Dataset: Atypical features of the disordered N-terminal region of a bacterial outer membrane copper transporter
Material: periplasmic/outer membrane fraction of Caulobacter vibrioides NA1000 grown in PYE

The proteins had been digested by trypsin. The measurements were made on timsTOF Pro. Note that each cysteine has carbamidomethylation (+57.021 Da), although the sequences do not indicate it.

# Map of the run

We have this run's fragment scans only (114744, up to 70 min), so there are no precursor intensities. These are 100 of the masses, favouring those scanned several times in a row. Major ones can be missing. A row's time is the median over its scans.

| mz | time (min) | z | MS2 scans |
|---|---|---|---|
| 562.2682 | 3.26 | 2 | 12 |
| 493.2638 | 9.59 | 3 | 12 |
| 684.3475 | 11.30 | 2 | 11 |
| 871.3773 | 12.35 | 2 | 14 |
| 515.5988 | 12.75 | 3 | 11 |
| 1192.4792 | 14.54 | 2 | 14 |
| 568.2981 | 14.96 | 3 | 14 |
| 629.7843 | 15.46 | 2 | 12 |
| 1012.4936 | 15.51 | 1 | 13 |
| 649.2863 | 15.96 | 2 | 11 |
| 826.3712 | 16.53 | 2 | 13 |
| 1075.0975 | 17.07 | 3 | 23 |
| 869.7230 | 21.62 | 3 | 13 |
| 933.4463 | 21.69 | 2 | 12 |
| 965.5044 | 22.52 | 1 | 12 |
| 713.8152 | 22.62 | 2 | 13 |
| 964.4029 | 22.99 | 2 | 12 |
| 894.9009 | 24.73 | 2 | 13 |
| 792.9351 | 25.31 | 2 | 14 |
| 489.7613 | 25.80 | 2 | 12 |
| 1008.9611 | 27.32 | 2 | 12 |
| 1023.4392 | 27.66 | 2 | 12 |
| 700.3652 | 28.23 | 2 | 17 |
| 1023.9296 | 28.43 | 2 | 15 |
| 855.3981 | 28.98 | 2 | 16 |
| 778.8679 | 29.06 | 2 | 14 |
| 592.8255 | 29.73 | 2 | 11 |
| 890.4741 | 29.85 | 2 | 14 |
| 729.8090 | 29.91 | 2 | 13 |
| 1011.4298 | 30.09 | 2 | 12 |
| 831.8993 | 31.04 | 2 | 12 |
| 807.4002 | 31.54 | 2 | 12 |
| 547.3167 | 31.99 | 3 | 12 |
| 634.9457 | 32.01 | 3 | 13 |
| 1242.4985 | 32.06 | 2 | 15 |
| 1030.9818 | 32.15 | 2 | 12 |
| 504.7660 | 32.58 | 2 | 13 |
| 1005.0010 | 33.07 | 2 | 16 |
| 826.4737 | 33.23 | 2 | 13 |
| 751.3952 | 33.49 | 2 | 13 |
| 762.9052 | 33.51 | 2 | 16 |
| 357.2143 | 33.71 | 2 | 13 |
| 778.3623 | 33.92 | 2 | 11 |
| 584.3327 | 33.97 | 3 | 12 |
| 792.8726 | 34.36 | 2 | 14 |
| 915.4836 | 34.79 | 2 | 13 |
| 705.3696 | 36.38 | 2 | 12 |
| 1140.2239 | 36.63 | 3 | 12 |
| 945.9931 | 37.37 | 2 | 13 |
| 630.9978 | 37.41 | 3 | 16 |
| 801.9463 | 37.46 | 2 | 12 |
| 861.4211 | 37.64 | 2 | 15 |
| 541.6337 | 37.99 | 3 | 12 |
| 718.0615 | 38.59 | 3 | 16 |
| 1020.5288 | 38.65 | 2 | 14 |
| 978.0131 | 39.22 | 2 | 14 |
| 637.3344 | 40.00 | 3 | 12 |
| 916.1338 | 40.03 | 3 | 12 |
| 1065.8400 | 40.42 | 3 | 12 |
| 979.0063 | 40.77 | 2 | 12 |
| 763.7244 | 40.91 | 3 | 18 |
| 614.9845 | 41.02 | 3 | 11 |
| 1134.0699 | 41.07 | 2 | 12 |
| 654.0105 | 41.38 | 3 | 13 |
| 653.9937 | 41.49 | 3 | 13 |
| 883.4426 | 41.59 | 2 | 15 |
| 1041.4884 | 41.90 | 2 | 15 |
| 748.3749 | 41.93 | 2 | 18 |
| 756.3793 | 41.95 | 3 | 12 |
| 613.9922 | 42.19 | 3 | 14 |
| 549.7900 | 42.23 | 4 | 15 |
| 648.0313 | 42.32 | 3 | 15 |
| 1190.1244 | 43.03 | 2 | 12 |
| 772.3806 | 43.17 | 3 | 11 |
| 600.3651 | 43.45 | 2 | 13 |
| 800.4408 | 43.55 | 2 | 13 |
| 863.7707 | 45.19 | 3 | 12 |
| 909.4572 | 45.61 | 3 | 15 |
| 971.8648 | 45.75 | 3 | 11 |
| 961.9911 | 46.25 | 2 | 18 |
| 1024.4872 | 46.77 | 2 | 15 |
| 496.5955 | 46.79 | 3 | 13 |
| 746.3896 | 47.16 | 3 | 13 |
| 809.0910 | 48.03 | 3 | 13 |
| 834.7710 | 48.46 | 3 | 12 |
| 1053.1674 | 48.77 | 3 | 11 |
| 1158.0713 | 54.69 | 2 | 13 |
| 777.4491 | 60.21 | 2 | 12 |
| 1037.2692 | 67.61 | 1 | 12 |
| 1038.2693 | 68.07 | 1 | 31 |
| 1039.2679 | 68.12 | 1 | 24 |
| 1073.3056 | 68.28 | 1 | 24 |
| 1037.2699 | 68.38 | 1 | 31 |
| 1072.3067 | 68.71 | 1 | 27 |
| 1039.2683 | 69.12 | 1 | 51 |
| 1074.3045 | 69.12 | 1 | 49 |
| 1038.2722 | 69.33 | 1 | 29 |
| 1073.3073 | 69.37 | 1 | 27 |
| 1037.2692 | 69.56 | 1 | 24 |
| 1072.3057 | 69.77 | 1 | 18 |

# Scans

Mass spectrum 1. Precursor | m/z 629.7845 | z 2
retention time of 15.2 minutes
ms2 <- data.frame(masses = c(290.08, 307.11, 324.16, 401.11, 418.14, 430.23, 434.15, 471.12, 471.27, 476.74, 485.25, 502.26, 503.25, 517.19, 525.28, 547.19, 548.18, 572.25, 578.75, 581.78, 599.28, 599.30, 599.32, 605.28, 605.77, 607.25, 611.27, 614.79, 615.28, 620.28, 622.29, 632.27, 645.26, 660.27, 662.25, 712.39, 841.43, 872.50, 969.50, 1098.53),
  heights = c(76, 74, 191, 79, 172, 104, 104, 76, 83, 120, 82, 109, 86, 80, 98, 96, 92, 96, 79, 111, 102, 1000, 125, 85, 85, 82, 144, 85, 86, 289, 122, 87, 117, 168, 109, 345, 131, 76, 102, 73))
Call: CEQEIPPEEK (confidence 99%)
Matched peaks: y4 = 502.26; y5 = 599.30; y6 = 712.39; y7 = 841.43; y8 = 969.50; y8++ = 485.25; y9 = 1098.53; b2 = 290.08; b3 = 418.14; b4 = 547.19; b5 = 660.27; y8-NH3++ = 476.74; b3-NH3 = 401.11; a5 = 632.27; internal PPE = 324.16

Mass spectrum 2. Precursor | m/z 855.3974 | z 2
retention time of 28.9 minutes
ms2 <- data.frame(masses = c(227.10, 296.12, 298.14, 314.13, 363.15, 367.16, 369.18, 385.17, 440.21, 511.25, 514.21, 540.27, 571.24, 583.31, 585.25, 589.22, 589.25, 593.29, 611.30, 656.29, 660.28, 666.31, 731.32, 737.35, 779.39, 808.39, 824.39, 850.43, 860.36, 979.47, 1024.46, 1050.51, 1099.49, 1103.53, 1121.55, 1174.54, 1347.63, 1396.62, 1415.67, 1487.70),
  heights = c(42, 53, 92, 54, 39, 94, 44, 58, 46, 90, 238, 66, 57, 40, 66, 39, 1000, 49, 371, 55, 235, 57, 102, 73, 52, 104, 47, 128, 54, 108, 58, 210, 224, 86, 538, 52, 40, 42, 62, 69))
Call: ELAPEAPAAEAAPESAEG (confidence 99%)
Matched peaks: y4 = 363.15; y6 = 589.25; y7 = 660.28; y8 = 731.32; y9 = 860.36; y12 = 1099.49; y15 = 1396.62; b5 = 540.27; b6 = 611.30; b8 = 779.39; b9 = 850.43; b10 = 979.47; b11 = 1050.51; b12 = 1121.55; b14 = 1347.63; y6-H2O = 571.24; b6-H2O = 593.29; b12-H2O = 1103.53; b16-H2O = 1487.70; a6 = 583.31; internal PE = 227.10; internal PES-H2O = 296.12; internal APE = 298.14; internal PES = 314.13; internal APEA = 369.18; internal APES = 385.17; internal PAAEA = 440.21; internal PAAEAA = 511.25; internal PESAE = 514.21

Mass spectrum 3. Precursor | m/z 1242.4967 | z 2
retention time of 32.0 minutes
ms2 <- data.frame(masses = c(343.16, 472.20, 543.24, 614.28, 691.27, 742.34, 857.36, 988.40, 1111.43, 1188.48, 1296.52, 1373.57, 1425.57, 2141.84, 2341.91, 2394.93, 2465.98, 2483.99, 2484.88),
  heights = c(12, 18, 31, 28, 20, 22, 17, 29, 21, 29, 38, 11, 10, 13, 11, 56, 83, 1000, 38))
Call: AAEAEAAQDMAEGGAGSFEGDHYEA (confidence 99%)
Matched peaks: y6 = 691.27; y10 = 1111.43; y13 = 1296.52; y14 = 1425.57; y21 = 2141.84; y23 = 2341.91; b4 = 343.16; b5 = 472.20; b6 = 543.24; b7 = 614.28; b8 = 742.34; b9 = 857.36; b10 = 988.40; b12 = 1188.48; b15 = 1373.57; b24 = 2394.93; prec = 2483.99

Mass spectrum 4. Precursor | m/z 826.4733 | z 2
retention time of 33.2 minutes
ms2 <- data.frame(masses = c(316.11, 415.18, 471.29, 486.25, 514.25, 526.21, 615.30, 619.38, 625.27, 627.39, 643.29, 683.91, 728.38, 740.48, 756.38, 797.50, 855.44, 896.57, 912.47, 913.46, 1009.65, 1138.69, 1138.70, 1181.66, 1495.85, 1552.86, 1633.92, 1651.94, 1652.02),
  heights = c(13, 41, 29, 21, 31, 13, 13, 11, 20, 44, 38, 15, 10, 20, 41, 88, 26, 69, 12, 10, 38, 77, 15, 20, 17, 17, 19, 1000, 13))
Call: VGEEVEIVGIRPVQK (confidence 99%)
Matched peaks: y4 = 471.29; y5 = 627.39; y6 = 740.48; y7 = 797.50; y8 = 896.57; y9 = 1009.65; y10 = 1138.69; y11++ = 619.38; y12++ = 683.91; y13 = 1495.85; y14 = 1552.86; b4 = 415.18; b5 = 514.25; b6 = 643.29; b7 = 756.38; b8 = 855.44; b9 = 912.47; b11 = 1181.66; a5 = 486.25; a6 = 615.30; a7 = 728.38; prec = 1651.94

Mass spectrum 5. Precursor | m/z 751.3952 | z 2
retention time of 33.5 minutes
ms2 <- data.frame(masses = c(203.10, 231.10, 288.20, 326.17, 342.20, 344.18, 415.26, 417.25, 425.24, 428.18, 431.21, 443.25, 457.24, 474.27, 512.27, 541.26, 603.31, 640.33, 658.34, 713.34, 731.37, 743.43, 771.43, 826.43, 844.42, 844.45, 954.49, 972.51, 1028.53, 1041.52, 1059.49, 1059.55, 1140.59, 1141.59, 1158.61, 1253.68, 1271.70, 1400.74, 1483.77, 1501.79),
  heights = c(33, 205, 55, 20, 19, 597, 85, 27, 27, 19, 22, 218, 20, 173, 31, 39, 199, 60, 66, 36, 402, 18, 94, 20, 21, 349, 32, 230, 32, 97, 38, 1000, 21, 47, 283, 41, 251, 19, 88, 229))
Call: TELVSQLQEGEIR (confidence 99%)
Matched peaks: y2 = 288.20; y3 = 417.25; y4 = 474.27; y5 = 603.31; y6 = 731.37; y7 = 844.45; y8 = 972.51; y9 = 1059.55; y10 = 1158.61; y11 = 1271.70; y12 = 1400.74; b2 = 231.10; b3 = 344.18; b4 = 443.25; b6 = 658.34; b7 = 771.43; b9 = 1028.53; y4-NH3 = 457.24; y10-NH3 = 1141.59; y11-H2O = 1253.68; b3-H2O = 326.17; b4-H2O = 425.24; b5-H2O = 512.27; b6-H2O = 640.33; a2 = 203.10; a4 = 415.26; a7 = 743.43; prec = 1501.79

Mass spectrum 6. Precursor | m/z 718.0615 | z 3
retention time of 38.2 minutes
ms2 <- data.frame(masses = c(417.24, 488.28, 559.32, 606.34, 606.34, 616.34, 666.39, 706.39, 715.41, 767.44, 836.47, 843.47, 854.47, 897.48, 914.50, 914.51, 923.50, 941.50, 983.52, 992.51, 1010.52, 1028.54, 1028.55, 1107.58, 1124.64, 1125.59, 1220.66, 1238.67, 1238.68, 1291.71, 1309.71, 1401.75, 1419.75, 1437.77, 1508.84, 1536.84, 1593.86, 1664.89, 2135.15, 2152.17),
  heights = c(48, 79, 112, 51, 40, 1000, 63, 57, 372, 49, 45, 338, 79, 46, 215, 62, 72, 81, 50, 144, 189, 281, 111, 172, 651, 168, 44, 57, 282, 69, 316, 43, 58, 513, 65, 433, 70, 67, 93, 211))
Call: IARPDLTSSSPIAQVGAAELR (confidence 99%)
Matched peaks: y3 = 417.24; y4 = 488.28; y5 = 559.32; y6 = 616.34; y7 = 715.41; y8 = 843.47; y9 = 914.51; y11 = 1124.64; y12++ = 606.34; b6 = 666.39; b7 = 767.44; b8 = 854.47; b9 = 941.50; b10 = 1028.54; b11 = 1125.59; b12 = 1238.68; b13 = 1309.71; b14 = 1437.77; b15 = 1536.84; b16 = 1593.86; b17 = 1664.89; y9-NH3 = 897.48; b8-H2O = 836.47; b9-H2O = 923.50; b10-H2O = 1010.52; b11-H2O = 1107.58; b12-H2O = 1220.66; b13-H2O = 1291.71; b14-H2O = 1419.75; a15 = 1508.84; prec = 2152.17

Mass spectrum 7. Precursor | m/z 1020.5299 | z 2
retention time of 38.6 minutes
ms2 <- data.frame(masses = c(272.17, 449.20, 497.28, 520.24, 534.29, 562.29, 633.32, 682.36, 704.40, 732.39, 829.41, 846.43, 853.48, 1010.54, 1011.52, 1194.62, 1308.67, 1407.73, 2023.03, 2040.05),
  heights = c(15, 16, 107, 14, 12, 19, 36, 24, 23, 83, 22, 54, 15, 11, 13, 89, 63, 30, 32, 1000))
Call: YLGDLAVNPSGTGLGQPGAPR (confidence 90%)
Matched peaks: y2 = 272.17; y5 = 497.28; y7 = 682.36; y11 = 1010.54; y13 = 1194.62; y14 = 1308.67; y15 = 1407.73; b4 = 449.20; b5 = 562.29; b6 = 633.32; b7 = 732.39; b8 = 846.43; b8-NH3 = 829.41; a5 = 534.29; a7 = 704.40; prec-H2O++ = 1011.52; prec = 2040.05

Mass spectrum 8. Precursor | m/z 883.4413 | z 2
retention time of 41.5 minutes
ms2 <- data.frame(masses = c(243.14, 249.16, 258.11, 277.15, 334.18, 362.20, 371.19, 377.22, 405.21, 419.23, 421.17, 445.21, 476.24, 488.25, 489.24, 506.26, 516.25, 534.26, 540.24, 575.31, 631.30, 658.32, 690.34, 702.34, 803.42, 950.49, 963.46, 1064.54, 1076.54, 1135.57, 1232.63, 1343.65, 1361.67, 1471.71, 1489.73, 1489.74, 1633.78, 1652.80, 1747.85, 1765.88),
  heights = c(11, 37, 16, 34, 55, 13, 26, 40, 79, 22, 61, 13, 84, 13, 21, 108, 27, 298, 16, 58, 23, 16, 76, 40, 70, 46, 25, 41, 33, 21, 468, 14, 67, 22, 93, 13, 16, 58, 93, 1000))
Call: LYGAEPANFLDVGGGASK (confidence 99%)
Matched peaks: y4 = 362.20; y5 = 419.23; y6 = 476.24; y7 = 575.31; y8 = 690.34; y9 = 803.42; y10 = 950.49; y11 = 1064.54; y12 = 1135.57; y13 = 1232.63; y14 = 1361.67; y16 = 1489.73; y17 = 1652.80; b2 = 277.15; b3 = 334.18; b4 = 405.21; b5 = 534.26; b6 = 631.30; b7 = 702.34; b9 = 963.46; b10 = 1076.54; y14-H2O = 1343.65; y16-H2O = 1471.71; b5-H2O = 516.25; a2 = 249.16; a4 = 377.22; a5 = 506.26; prec = 1765.88; internal GAE = 258.11; internal YGAE = 421.17; internal PANFLD = 658.32

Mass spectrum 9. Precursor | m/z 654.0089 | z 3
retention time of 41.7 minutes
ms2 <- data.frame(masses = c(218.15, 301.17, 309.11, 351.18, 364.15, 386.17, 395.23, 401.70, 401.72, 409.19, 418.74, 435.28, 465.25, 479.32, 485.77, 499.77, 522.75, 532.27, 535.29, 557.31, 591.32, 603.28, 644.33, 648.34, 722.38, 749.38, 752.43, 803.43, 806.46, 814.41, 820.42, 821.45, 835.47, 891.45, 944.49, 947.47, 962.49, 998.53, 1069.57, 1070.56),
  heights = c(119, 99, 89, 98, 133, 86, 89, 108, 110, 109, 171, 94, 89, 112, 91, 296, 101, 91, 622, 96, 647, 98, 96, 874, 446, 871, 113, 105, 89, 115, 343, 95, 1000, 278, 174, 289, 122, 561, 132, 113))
Call: ALLHASELYAAATGPEFAK (confidence 99%)
Matched peaks: y5 = 591.32; y6 = 648.34; y7 = 749.38; y8 = 820.42; y9 = 891.45; y10 = 962.49; b7 = 722.38; b8 = 835.47; b9 = 998.53; b9++ = 499.77; b10 = 1069.57; b10++ = 535.29; y8-H2O++ = 401.70; y10-H2O = 944.49

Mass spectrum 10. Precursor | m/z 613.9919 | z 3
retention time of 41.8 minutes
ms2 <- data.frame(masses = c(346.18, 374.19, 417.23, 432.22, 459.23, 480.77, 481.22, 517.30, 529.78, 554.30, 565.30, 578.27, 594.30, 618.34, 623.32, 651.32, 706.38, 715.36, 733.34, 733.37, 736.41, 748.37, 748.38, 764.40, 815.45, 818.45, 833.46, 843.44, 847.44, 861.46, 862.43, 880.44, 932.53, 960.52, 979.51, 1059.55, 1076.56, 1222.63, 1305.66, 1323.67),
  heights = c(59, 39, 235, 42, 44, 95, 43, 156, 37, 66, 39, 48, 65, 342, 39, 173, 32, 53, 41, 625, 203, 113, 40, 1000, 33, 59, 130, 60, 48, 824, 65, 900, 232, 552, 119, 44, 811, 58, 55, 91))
Call: GGQTHIGLPVFDTVAEAK (confidence 99%)
Matched peaks: y5 = 517.30; y6 = 618.34; y7 = 733.37; y8 = 880.44; y9 = 979.51; y10 = 1076.56; b5 = 481.22; b6 = 594.30; b7 = 651.32; b8 = 764.40; b9 = 861.46; b10 = 960.52; b10++ = 480.77; b11++ = 554.30; b12 = 1222.63; b13 = 1323.67; y7-H2O = 715.36; y8-H2O = 862.43; y10-H2O++ = 529.78; b9-H2O = 843.44; b13-H2O = 1305.66; a8 = 736.41; a9 = 833.46; a10 = 932.53; internal PVFD = 459.23

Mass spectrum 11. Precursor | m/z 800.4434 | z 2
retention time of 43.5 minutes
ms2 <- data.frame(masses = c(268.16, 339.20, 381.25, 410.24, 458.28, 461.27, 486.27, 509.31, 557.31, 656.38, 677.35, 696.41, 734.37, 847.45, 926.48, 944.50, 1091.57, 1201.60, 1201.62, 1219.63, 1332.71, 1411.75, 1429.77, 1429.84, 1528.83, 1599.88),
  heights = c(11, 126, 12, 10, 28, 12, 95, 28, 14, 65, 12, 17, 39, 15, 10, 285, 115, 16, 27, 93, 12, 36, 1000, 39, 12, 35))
Call: AVPIQFPIGSESNLK (confidence 99%)
Matched peaks: y4 = 461.27; y6 = 677.35; y7 = 734.37; y8 = 847.45; y9 = 944.50; y10 = 1091.57; y11 = 1219.63; y12 = 1332.71; y13 = 1429.77; y14 = 1528.83; b3 = 268.16; b4 = 381.25; b5 = 509.31; b6 = 656.38; y11-H2O = 1201.62; y13-H2O = 1411.75; prec = 1599.88; internal PIQ = 339.20; internal PIQF = 486.27; internal PIQFPI = 696.41

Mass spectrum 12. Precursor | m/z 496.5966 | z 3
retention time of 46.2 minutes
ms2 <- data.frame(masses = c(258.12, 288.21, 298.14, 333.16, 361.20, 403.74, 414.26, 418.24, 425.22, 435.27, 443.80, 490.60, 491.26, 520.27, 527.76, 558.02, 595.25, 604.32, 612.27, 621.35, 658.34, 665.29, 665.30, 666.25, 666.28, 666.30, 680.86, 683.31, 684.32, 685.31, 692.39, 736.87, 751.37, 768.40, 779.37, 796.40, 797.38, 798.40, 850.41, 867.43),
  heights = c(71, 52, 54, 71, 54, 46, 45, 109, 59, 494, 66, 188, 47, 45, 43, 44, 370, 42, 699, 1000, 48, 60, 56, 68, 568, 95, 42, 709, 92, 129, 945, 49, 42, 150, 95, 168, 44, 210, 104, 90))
Call: QDRPDAIAWFLR (confidence 99%)
Matched peaks: y2 = 288.21; y3 = 435.27; y4 = 621.35; y5 = 692.39; b5 = 612.27; b6 = 683.31; b7 = 796.40; b8 = 867.43; y3-NH3 = 418.24; y4-NH3 = 604.32; b5-NH3 = 595.25; b6-H2O = 665.30; b6-NH3 = 666.28; b6-H2O++ = 333.16; b7-NH3 = 779.37; b8-NH3 = 850.41; b8-H2O++ = 425.22; a7 = 768.40; prec-H2O+++ = 490.60; internal AW = 258.12

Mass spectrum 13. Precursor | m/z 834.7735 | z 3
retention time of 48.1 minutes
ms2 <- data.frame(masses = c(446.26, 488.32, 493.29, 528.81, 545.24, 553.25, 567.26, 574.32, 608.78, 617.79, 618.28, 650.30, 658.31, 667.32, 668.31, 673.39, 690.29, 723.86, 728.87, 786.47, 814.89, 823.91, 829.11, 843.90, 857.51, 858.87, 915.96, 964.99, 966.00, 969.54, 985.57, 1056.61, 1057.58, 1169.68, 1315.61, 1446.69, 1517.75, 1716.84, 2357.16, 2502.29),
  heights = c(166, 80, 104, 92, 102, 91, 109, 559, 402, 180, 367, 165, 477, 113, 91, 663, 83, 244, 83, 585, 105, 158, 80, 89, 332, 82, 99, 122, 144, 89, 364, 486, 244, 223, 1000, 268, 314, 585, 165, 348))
Call: TNDKAGDGTTTATVLAQAIVQEGLK (confidence 90%)
Matched peaks: y4 = 446.26; y5 = 574.32; y6 = 673.39; y7 = 786.47; y8 = 857.51; y9 = 985.57; y9++ = 493.29; y10 = 1056.61; y10++ = 528.81; y11 = 1169.68; b12++ = 567.26; b13++ = 617.79; b14++ = 667.32; b15 = 1446.69; b15++ = 723.86; b16 = 1517.75; b18 = 1716.84; b20++ = 964.99; b13-H2O++ = 608.78; b14-H2O = 1315.61; b14-H2O++ = 658.31; b17-NH3++ = 814.89; prec-NH3+++ = 829.11; prec = 2502.29

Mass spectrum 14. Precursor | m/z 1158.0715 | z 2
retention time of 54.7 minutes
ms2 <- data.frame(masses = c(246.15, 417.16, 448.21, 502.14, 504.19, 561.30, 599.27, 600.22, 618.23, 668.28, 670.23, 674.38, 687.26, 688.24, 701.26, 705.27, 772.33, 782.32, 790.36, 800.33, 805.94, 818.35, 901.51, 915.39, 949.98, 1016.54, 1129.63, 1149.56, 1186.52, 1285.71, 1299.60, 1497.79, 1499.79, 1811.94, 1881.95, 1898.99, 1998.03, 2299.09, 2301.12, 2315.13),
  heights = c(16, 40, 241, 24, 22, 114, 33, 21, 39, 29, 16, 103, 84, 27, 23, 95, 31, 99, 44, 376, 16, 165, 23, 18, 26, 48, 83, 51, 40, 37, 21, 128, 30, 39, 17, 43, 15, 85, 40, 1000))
Call: DSDVSNSLPDGVLDNILISDAR (confidence 99%)
Matched peaks: y2 = 246.15; y4 = 448.21; y5 = 561.30; y6 = 674.38; y8 = 901.51; y9 = 1016.54; y10 = 1129.63; y12 = 1285.71; y14 = 1497.79; y15++ = 805.94; y17 = 1811.94; y18 = 1898.99; y18++ = 949.98; y19 = 1998.03; b4 = 417.16; b5 = 504.19; b6 = 618.23; b7 = 705.27; b8 = 818.35; b9 = 915.39; b12 = 1186.52; b13 = 1299.60; y18-NH3 = 1881.95; b6-H2O = 600.22; b7-H2O = 687.26; b7-NH3 = 688.24; b8-H2O = 800.33; a8 = 790.36; prec-NH3++ = 1149.56; prec = 2315.13

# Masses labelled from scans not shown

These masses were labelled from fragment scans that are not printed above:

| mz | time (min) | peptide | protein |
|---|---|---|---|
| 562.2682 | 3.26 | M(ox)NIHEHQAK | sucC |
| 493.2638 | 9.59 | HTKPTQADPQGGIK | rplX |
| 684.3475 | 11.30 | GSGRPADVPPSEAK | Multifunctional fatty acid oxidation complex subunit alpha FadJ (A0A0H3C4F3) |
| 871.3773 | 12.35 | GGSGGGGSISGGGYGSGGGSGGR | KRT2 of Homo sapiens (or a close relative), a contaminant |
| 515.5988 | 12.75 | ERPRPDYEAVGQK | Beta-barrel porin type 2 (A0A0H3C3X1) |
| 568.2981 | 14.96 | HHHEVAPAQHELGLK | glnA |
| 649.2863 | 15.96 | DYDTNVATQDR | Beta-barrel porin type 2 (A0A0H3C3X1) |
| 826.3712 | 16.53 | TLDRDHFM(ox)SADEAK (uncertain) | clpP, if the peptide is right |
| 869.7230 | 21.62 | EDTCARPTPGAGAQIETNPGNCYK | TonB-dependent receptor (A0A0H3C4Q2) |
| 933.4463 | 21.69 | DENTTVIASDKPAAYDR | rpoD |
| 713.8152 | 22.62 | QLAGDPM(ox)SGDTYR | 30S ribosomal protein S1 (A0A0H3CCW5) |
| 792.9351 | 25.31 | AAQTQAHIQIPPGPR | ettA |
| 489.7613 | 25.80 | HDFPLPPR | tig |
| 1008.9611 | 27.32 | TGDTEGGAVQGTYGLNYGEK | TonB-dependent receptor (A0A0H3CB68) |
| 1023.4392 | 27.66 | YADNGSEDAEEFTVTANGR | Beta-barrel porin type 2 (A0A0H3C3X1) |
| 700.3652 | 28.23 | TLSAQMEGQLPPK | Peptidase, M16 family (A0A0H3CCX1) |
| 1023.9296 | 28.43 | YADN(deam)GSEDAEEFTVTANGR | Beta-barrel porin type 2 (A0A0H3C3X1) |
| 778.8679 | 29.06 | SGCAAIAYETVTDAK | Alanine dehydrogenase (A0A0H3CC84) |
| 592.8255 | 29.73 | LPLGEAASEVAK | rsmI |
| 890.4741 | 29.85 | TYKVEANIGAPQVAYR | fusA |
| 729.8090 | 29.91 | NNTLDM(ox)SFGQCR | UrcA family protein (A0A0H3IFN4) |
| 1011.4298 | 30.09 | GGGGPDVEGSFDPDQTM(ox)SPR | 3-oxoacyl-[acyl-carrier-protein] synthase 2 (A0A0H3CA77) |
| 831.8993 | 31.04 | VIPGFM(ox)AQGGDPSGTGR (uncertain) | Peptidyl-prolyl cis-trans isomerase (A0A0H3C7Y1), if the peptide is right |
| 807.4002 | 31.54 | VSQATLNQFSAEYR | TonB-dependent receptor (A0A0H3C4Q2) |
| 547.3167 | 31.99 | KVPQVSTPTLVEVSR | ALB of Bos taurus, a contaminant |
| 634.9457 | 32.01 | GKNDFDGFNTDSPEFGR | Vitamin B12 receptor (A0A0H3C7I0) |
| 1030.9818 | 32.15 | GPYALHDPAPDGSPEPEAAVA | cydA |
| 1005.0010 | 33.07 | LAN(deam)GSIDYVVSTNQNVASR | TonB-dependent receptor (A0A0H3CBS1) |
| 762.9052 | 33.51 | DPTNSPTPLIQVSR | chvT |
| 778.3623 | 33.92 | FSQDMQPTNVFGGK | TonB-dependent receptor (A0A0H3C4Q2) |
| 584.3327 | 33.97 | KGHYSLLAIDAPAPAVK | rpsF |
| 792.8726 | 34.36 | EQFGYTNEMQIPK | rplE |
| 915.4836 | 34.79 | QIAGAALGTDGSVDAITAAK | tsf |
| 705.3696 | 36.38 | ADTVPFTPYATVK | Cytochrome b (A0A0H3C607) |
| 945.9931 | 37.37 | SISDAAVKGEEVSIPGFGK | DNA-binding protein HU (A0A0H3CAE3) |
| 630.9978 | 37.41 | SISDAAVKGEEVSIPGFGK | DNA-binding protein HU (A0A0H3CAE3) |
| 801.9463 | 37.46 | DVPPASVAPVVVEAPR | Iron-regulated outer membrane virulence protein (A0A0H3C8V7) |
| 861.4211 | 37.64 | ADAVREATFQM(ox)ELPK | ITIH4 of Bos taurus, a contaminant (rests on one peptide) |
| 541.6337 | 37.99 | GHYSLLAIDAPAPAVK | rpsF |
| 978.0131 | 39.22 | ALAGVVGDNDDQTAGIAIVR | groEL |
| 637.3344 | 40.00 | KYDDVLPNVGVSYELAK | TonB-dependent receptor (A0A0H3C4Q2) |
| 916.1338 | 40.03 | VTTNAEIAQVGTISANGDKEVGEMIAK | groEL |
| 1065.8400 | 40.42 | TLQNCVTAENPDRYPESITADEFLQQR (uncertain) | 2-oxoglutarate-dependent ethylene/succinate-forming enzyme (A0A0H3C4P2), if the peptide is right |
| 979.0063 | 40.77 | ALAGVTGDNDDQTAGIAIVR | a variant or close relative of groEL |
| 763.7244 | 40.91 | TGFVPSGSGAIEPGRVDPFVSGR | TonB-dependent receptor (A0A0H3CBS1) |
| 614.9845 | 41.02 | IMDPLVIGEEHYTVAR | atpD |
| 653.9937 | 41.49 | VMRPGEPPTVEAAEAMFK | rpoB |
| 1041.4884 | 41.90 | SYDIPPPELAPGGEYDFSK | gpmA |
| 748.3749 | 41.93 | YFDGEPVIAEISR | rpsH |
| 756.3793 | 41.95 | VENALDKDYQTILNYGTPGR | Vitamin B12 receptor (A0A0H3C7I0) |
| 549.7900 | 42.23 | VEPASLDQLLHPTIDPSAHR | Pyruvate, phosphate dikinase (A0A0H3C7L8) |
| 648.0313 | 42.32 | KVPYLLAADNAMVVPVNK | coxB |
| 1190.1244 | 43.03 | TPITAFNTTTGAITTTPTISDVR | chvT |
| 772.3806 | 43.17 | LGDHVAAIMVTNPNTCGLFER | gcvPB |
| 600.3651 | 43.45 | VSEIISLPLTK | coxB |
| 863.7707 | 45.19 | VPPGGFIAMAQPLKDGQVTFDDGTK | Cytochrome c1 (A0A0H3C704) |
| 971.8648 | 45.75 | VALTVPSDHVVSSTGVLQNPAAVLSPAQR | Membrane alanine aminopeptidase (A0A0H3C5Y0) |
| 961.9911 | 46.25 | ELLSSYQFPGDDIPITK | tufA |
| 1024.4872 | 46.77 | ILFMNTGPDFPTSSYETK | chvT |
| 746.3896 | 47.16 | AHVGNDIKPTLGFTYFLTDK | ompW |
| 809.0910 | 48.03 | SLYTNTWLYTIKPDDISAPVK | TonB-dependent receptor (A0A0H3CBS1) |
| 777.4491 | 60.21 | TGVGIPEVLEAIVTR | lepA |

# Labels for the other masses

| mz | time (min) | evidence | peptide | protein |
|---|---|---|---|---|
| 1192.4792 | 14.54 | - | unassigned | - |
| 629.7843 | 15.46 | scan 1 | CEQEIPPEEK | pyrG |
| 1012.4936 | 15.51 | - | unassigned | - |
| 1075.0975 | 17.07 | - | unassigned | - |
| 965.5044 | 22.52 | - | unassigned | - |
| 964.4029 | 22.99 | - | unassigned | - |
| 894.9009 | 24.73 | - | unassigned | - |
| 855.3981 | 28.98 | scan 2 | ELAPEAPAAEAAPESAEG | rpsB |
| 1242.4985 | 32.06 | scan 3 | AAEAEAAQDMAEGGAGSFEGDHYEA | rplI |
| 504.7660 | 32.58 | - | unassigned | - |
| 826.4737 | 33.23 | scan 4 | VGEEVEIVGIRPVQK | tufA |
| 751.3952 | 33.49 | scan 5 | TELVSQLQEGEIR | 30S ribosomal protein S1 (A0A0H3CCW5) |
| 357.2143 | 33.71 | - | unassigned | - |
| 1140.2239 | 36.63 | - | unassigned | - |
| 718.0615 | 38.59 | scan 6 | IARPDLTSSSPIAQVGAAELR | TonB-dependent receptor (A0A0H3CBS1) |
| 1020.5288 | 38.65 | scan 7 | YLGDLAVNPSGTGLGQPGAPR | TonB-dependent receptor (A0A0H3C4Q2) |
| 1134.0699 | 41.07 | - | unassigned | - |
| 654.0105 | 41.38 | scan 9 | ALLHASELYAAATGPEFAK | Dihydrolipoyl dehydrogenase (A0A0H3C3C8) |
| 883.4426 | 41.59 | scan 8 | LYGAEPANFLDVGGGASK | sucC |
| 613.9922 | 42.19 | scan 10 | GGQTHIGLPVFDTVAEAK | sucD |
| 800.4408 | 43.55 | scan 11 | AVPIQFPIGSESNLK | fusA |
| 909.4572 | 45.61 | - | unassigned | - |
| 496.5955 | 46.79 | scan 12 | QDRPDAIAWFLR | Conserved hypothetical cytosolic protein (A0A0H3CET9) |
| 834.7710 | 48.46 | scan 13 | TNDKAGDGTTTATVLAQAIVQEGLK | groEL |
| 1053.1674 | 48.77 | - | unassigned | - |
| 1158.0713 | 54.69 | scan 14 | DSDVSNSLPDGVLDNILISDAR | chvT |
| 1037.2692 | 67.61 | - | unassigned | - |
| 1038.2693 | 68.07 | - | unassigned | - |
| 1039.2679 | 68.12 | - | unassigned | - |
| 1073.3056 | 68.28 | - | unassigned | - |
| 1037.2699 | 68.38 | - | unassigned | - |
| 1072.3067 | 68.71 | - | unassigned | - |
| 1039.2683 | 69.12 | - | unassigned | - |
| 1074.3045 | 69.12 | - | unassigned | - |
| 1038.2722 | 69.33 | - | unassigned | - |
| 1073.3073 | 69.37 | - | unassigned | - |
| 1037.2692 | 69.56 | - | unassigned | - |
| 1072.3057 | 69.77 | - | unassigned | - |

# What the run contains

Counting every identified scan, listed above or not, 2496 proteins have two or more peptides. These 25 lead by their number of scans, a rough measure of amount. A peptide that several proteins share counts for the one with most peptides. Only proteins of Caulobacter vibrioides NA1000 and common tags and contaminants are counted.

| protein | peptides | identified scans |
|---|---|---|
| TonB-dependent outer membrane receptor ChvT (chvT, A0A0H3CCA6) | 199 | 800 |
| TonB-dependent receptor (CCNA_00210, A0A0H3C4Q2) | 152 | 666 |
| Vitamin B12 receptor (CCNA_01826, A0A0H3C7I0) | 146 | 643 |
| Chaperonin GroEL (groEL, B8H163) | 91 | 633 |
| TonB-dependent receptor (CCNA_02910, A0A0H3CBS1) | 147 | 612 |
| Elongation factor Tu (tufA, Q99QM0) | 85 | 484 |
| ATP synthase subunit beta (atpD, Q9A2V9) | 83 | 445 |
| TonB-dependent receptor (CCNA_03248, A0A0H3CB68) | 121 | 437 |
| S-layer protein (rsaA, P35828) | 61 | 421 |
| Elongation factor G (fusA, B8H414) | 96 | 382 |
| Albumin (ALB, P02769, Bos taurus), a common contaminant | 87 | 377 |
| ATP synthase subunit alpha (atpA, B8H5I2) | 68 | 355 |
| Chaperone protein DnaK (dnaK, P20442) | 69 | 312 |
| 30S ribosomal protein S1 (CCNA_03702, A0A0H3CCW5) | 63 | 308 |
| Keratin, type II cytoskeletal 1 (KRT1, P04264, Homo sapiens), a common contaminant | 76 | 307 |
| TonB-dependent outer membrane channel HutA (hutA, A0A0H3CA06) | 84 | 285 |
| DNA-directed RNA polymerase subunit beta (rpoB, B8GZW7) | 93 | 266 |
| Succinate--CoA ligase [ADP-forming] subunit beta (sucC, B8GYZ1) | 55 | 263 |
| Dihydrolipoyl dehydrogenase (CCNA_00346, A0A0H3C3C8) | 48 | 261 |
| TonB-dependent receptor (CCNA_03023, A0A0H3CAJ6) | 73 | 256 |
| TonB-dependent receptor (CCNA_02048, A0A0H3C9P0) | 66 | 253 |
| Beta-barrel porin type 2 (CCNA_00162, A0A0H3C3X1) | 49 | 250 |
| Isocitrate dehydrogenase [NADP] (CCNA_02607, A0A0H3C9I5) | 58 | 240 |
| DNA-directed RNA polymerase subunit beta' (rpoC, Q9AAU1) | 100 | 227 |
| Trigger factor (tig, B8GX17) | 57 | 224 |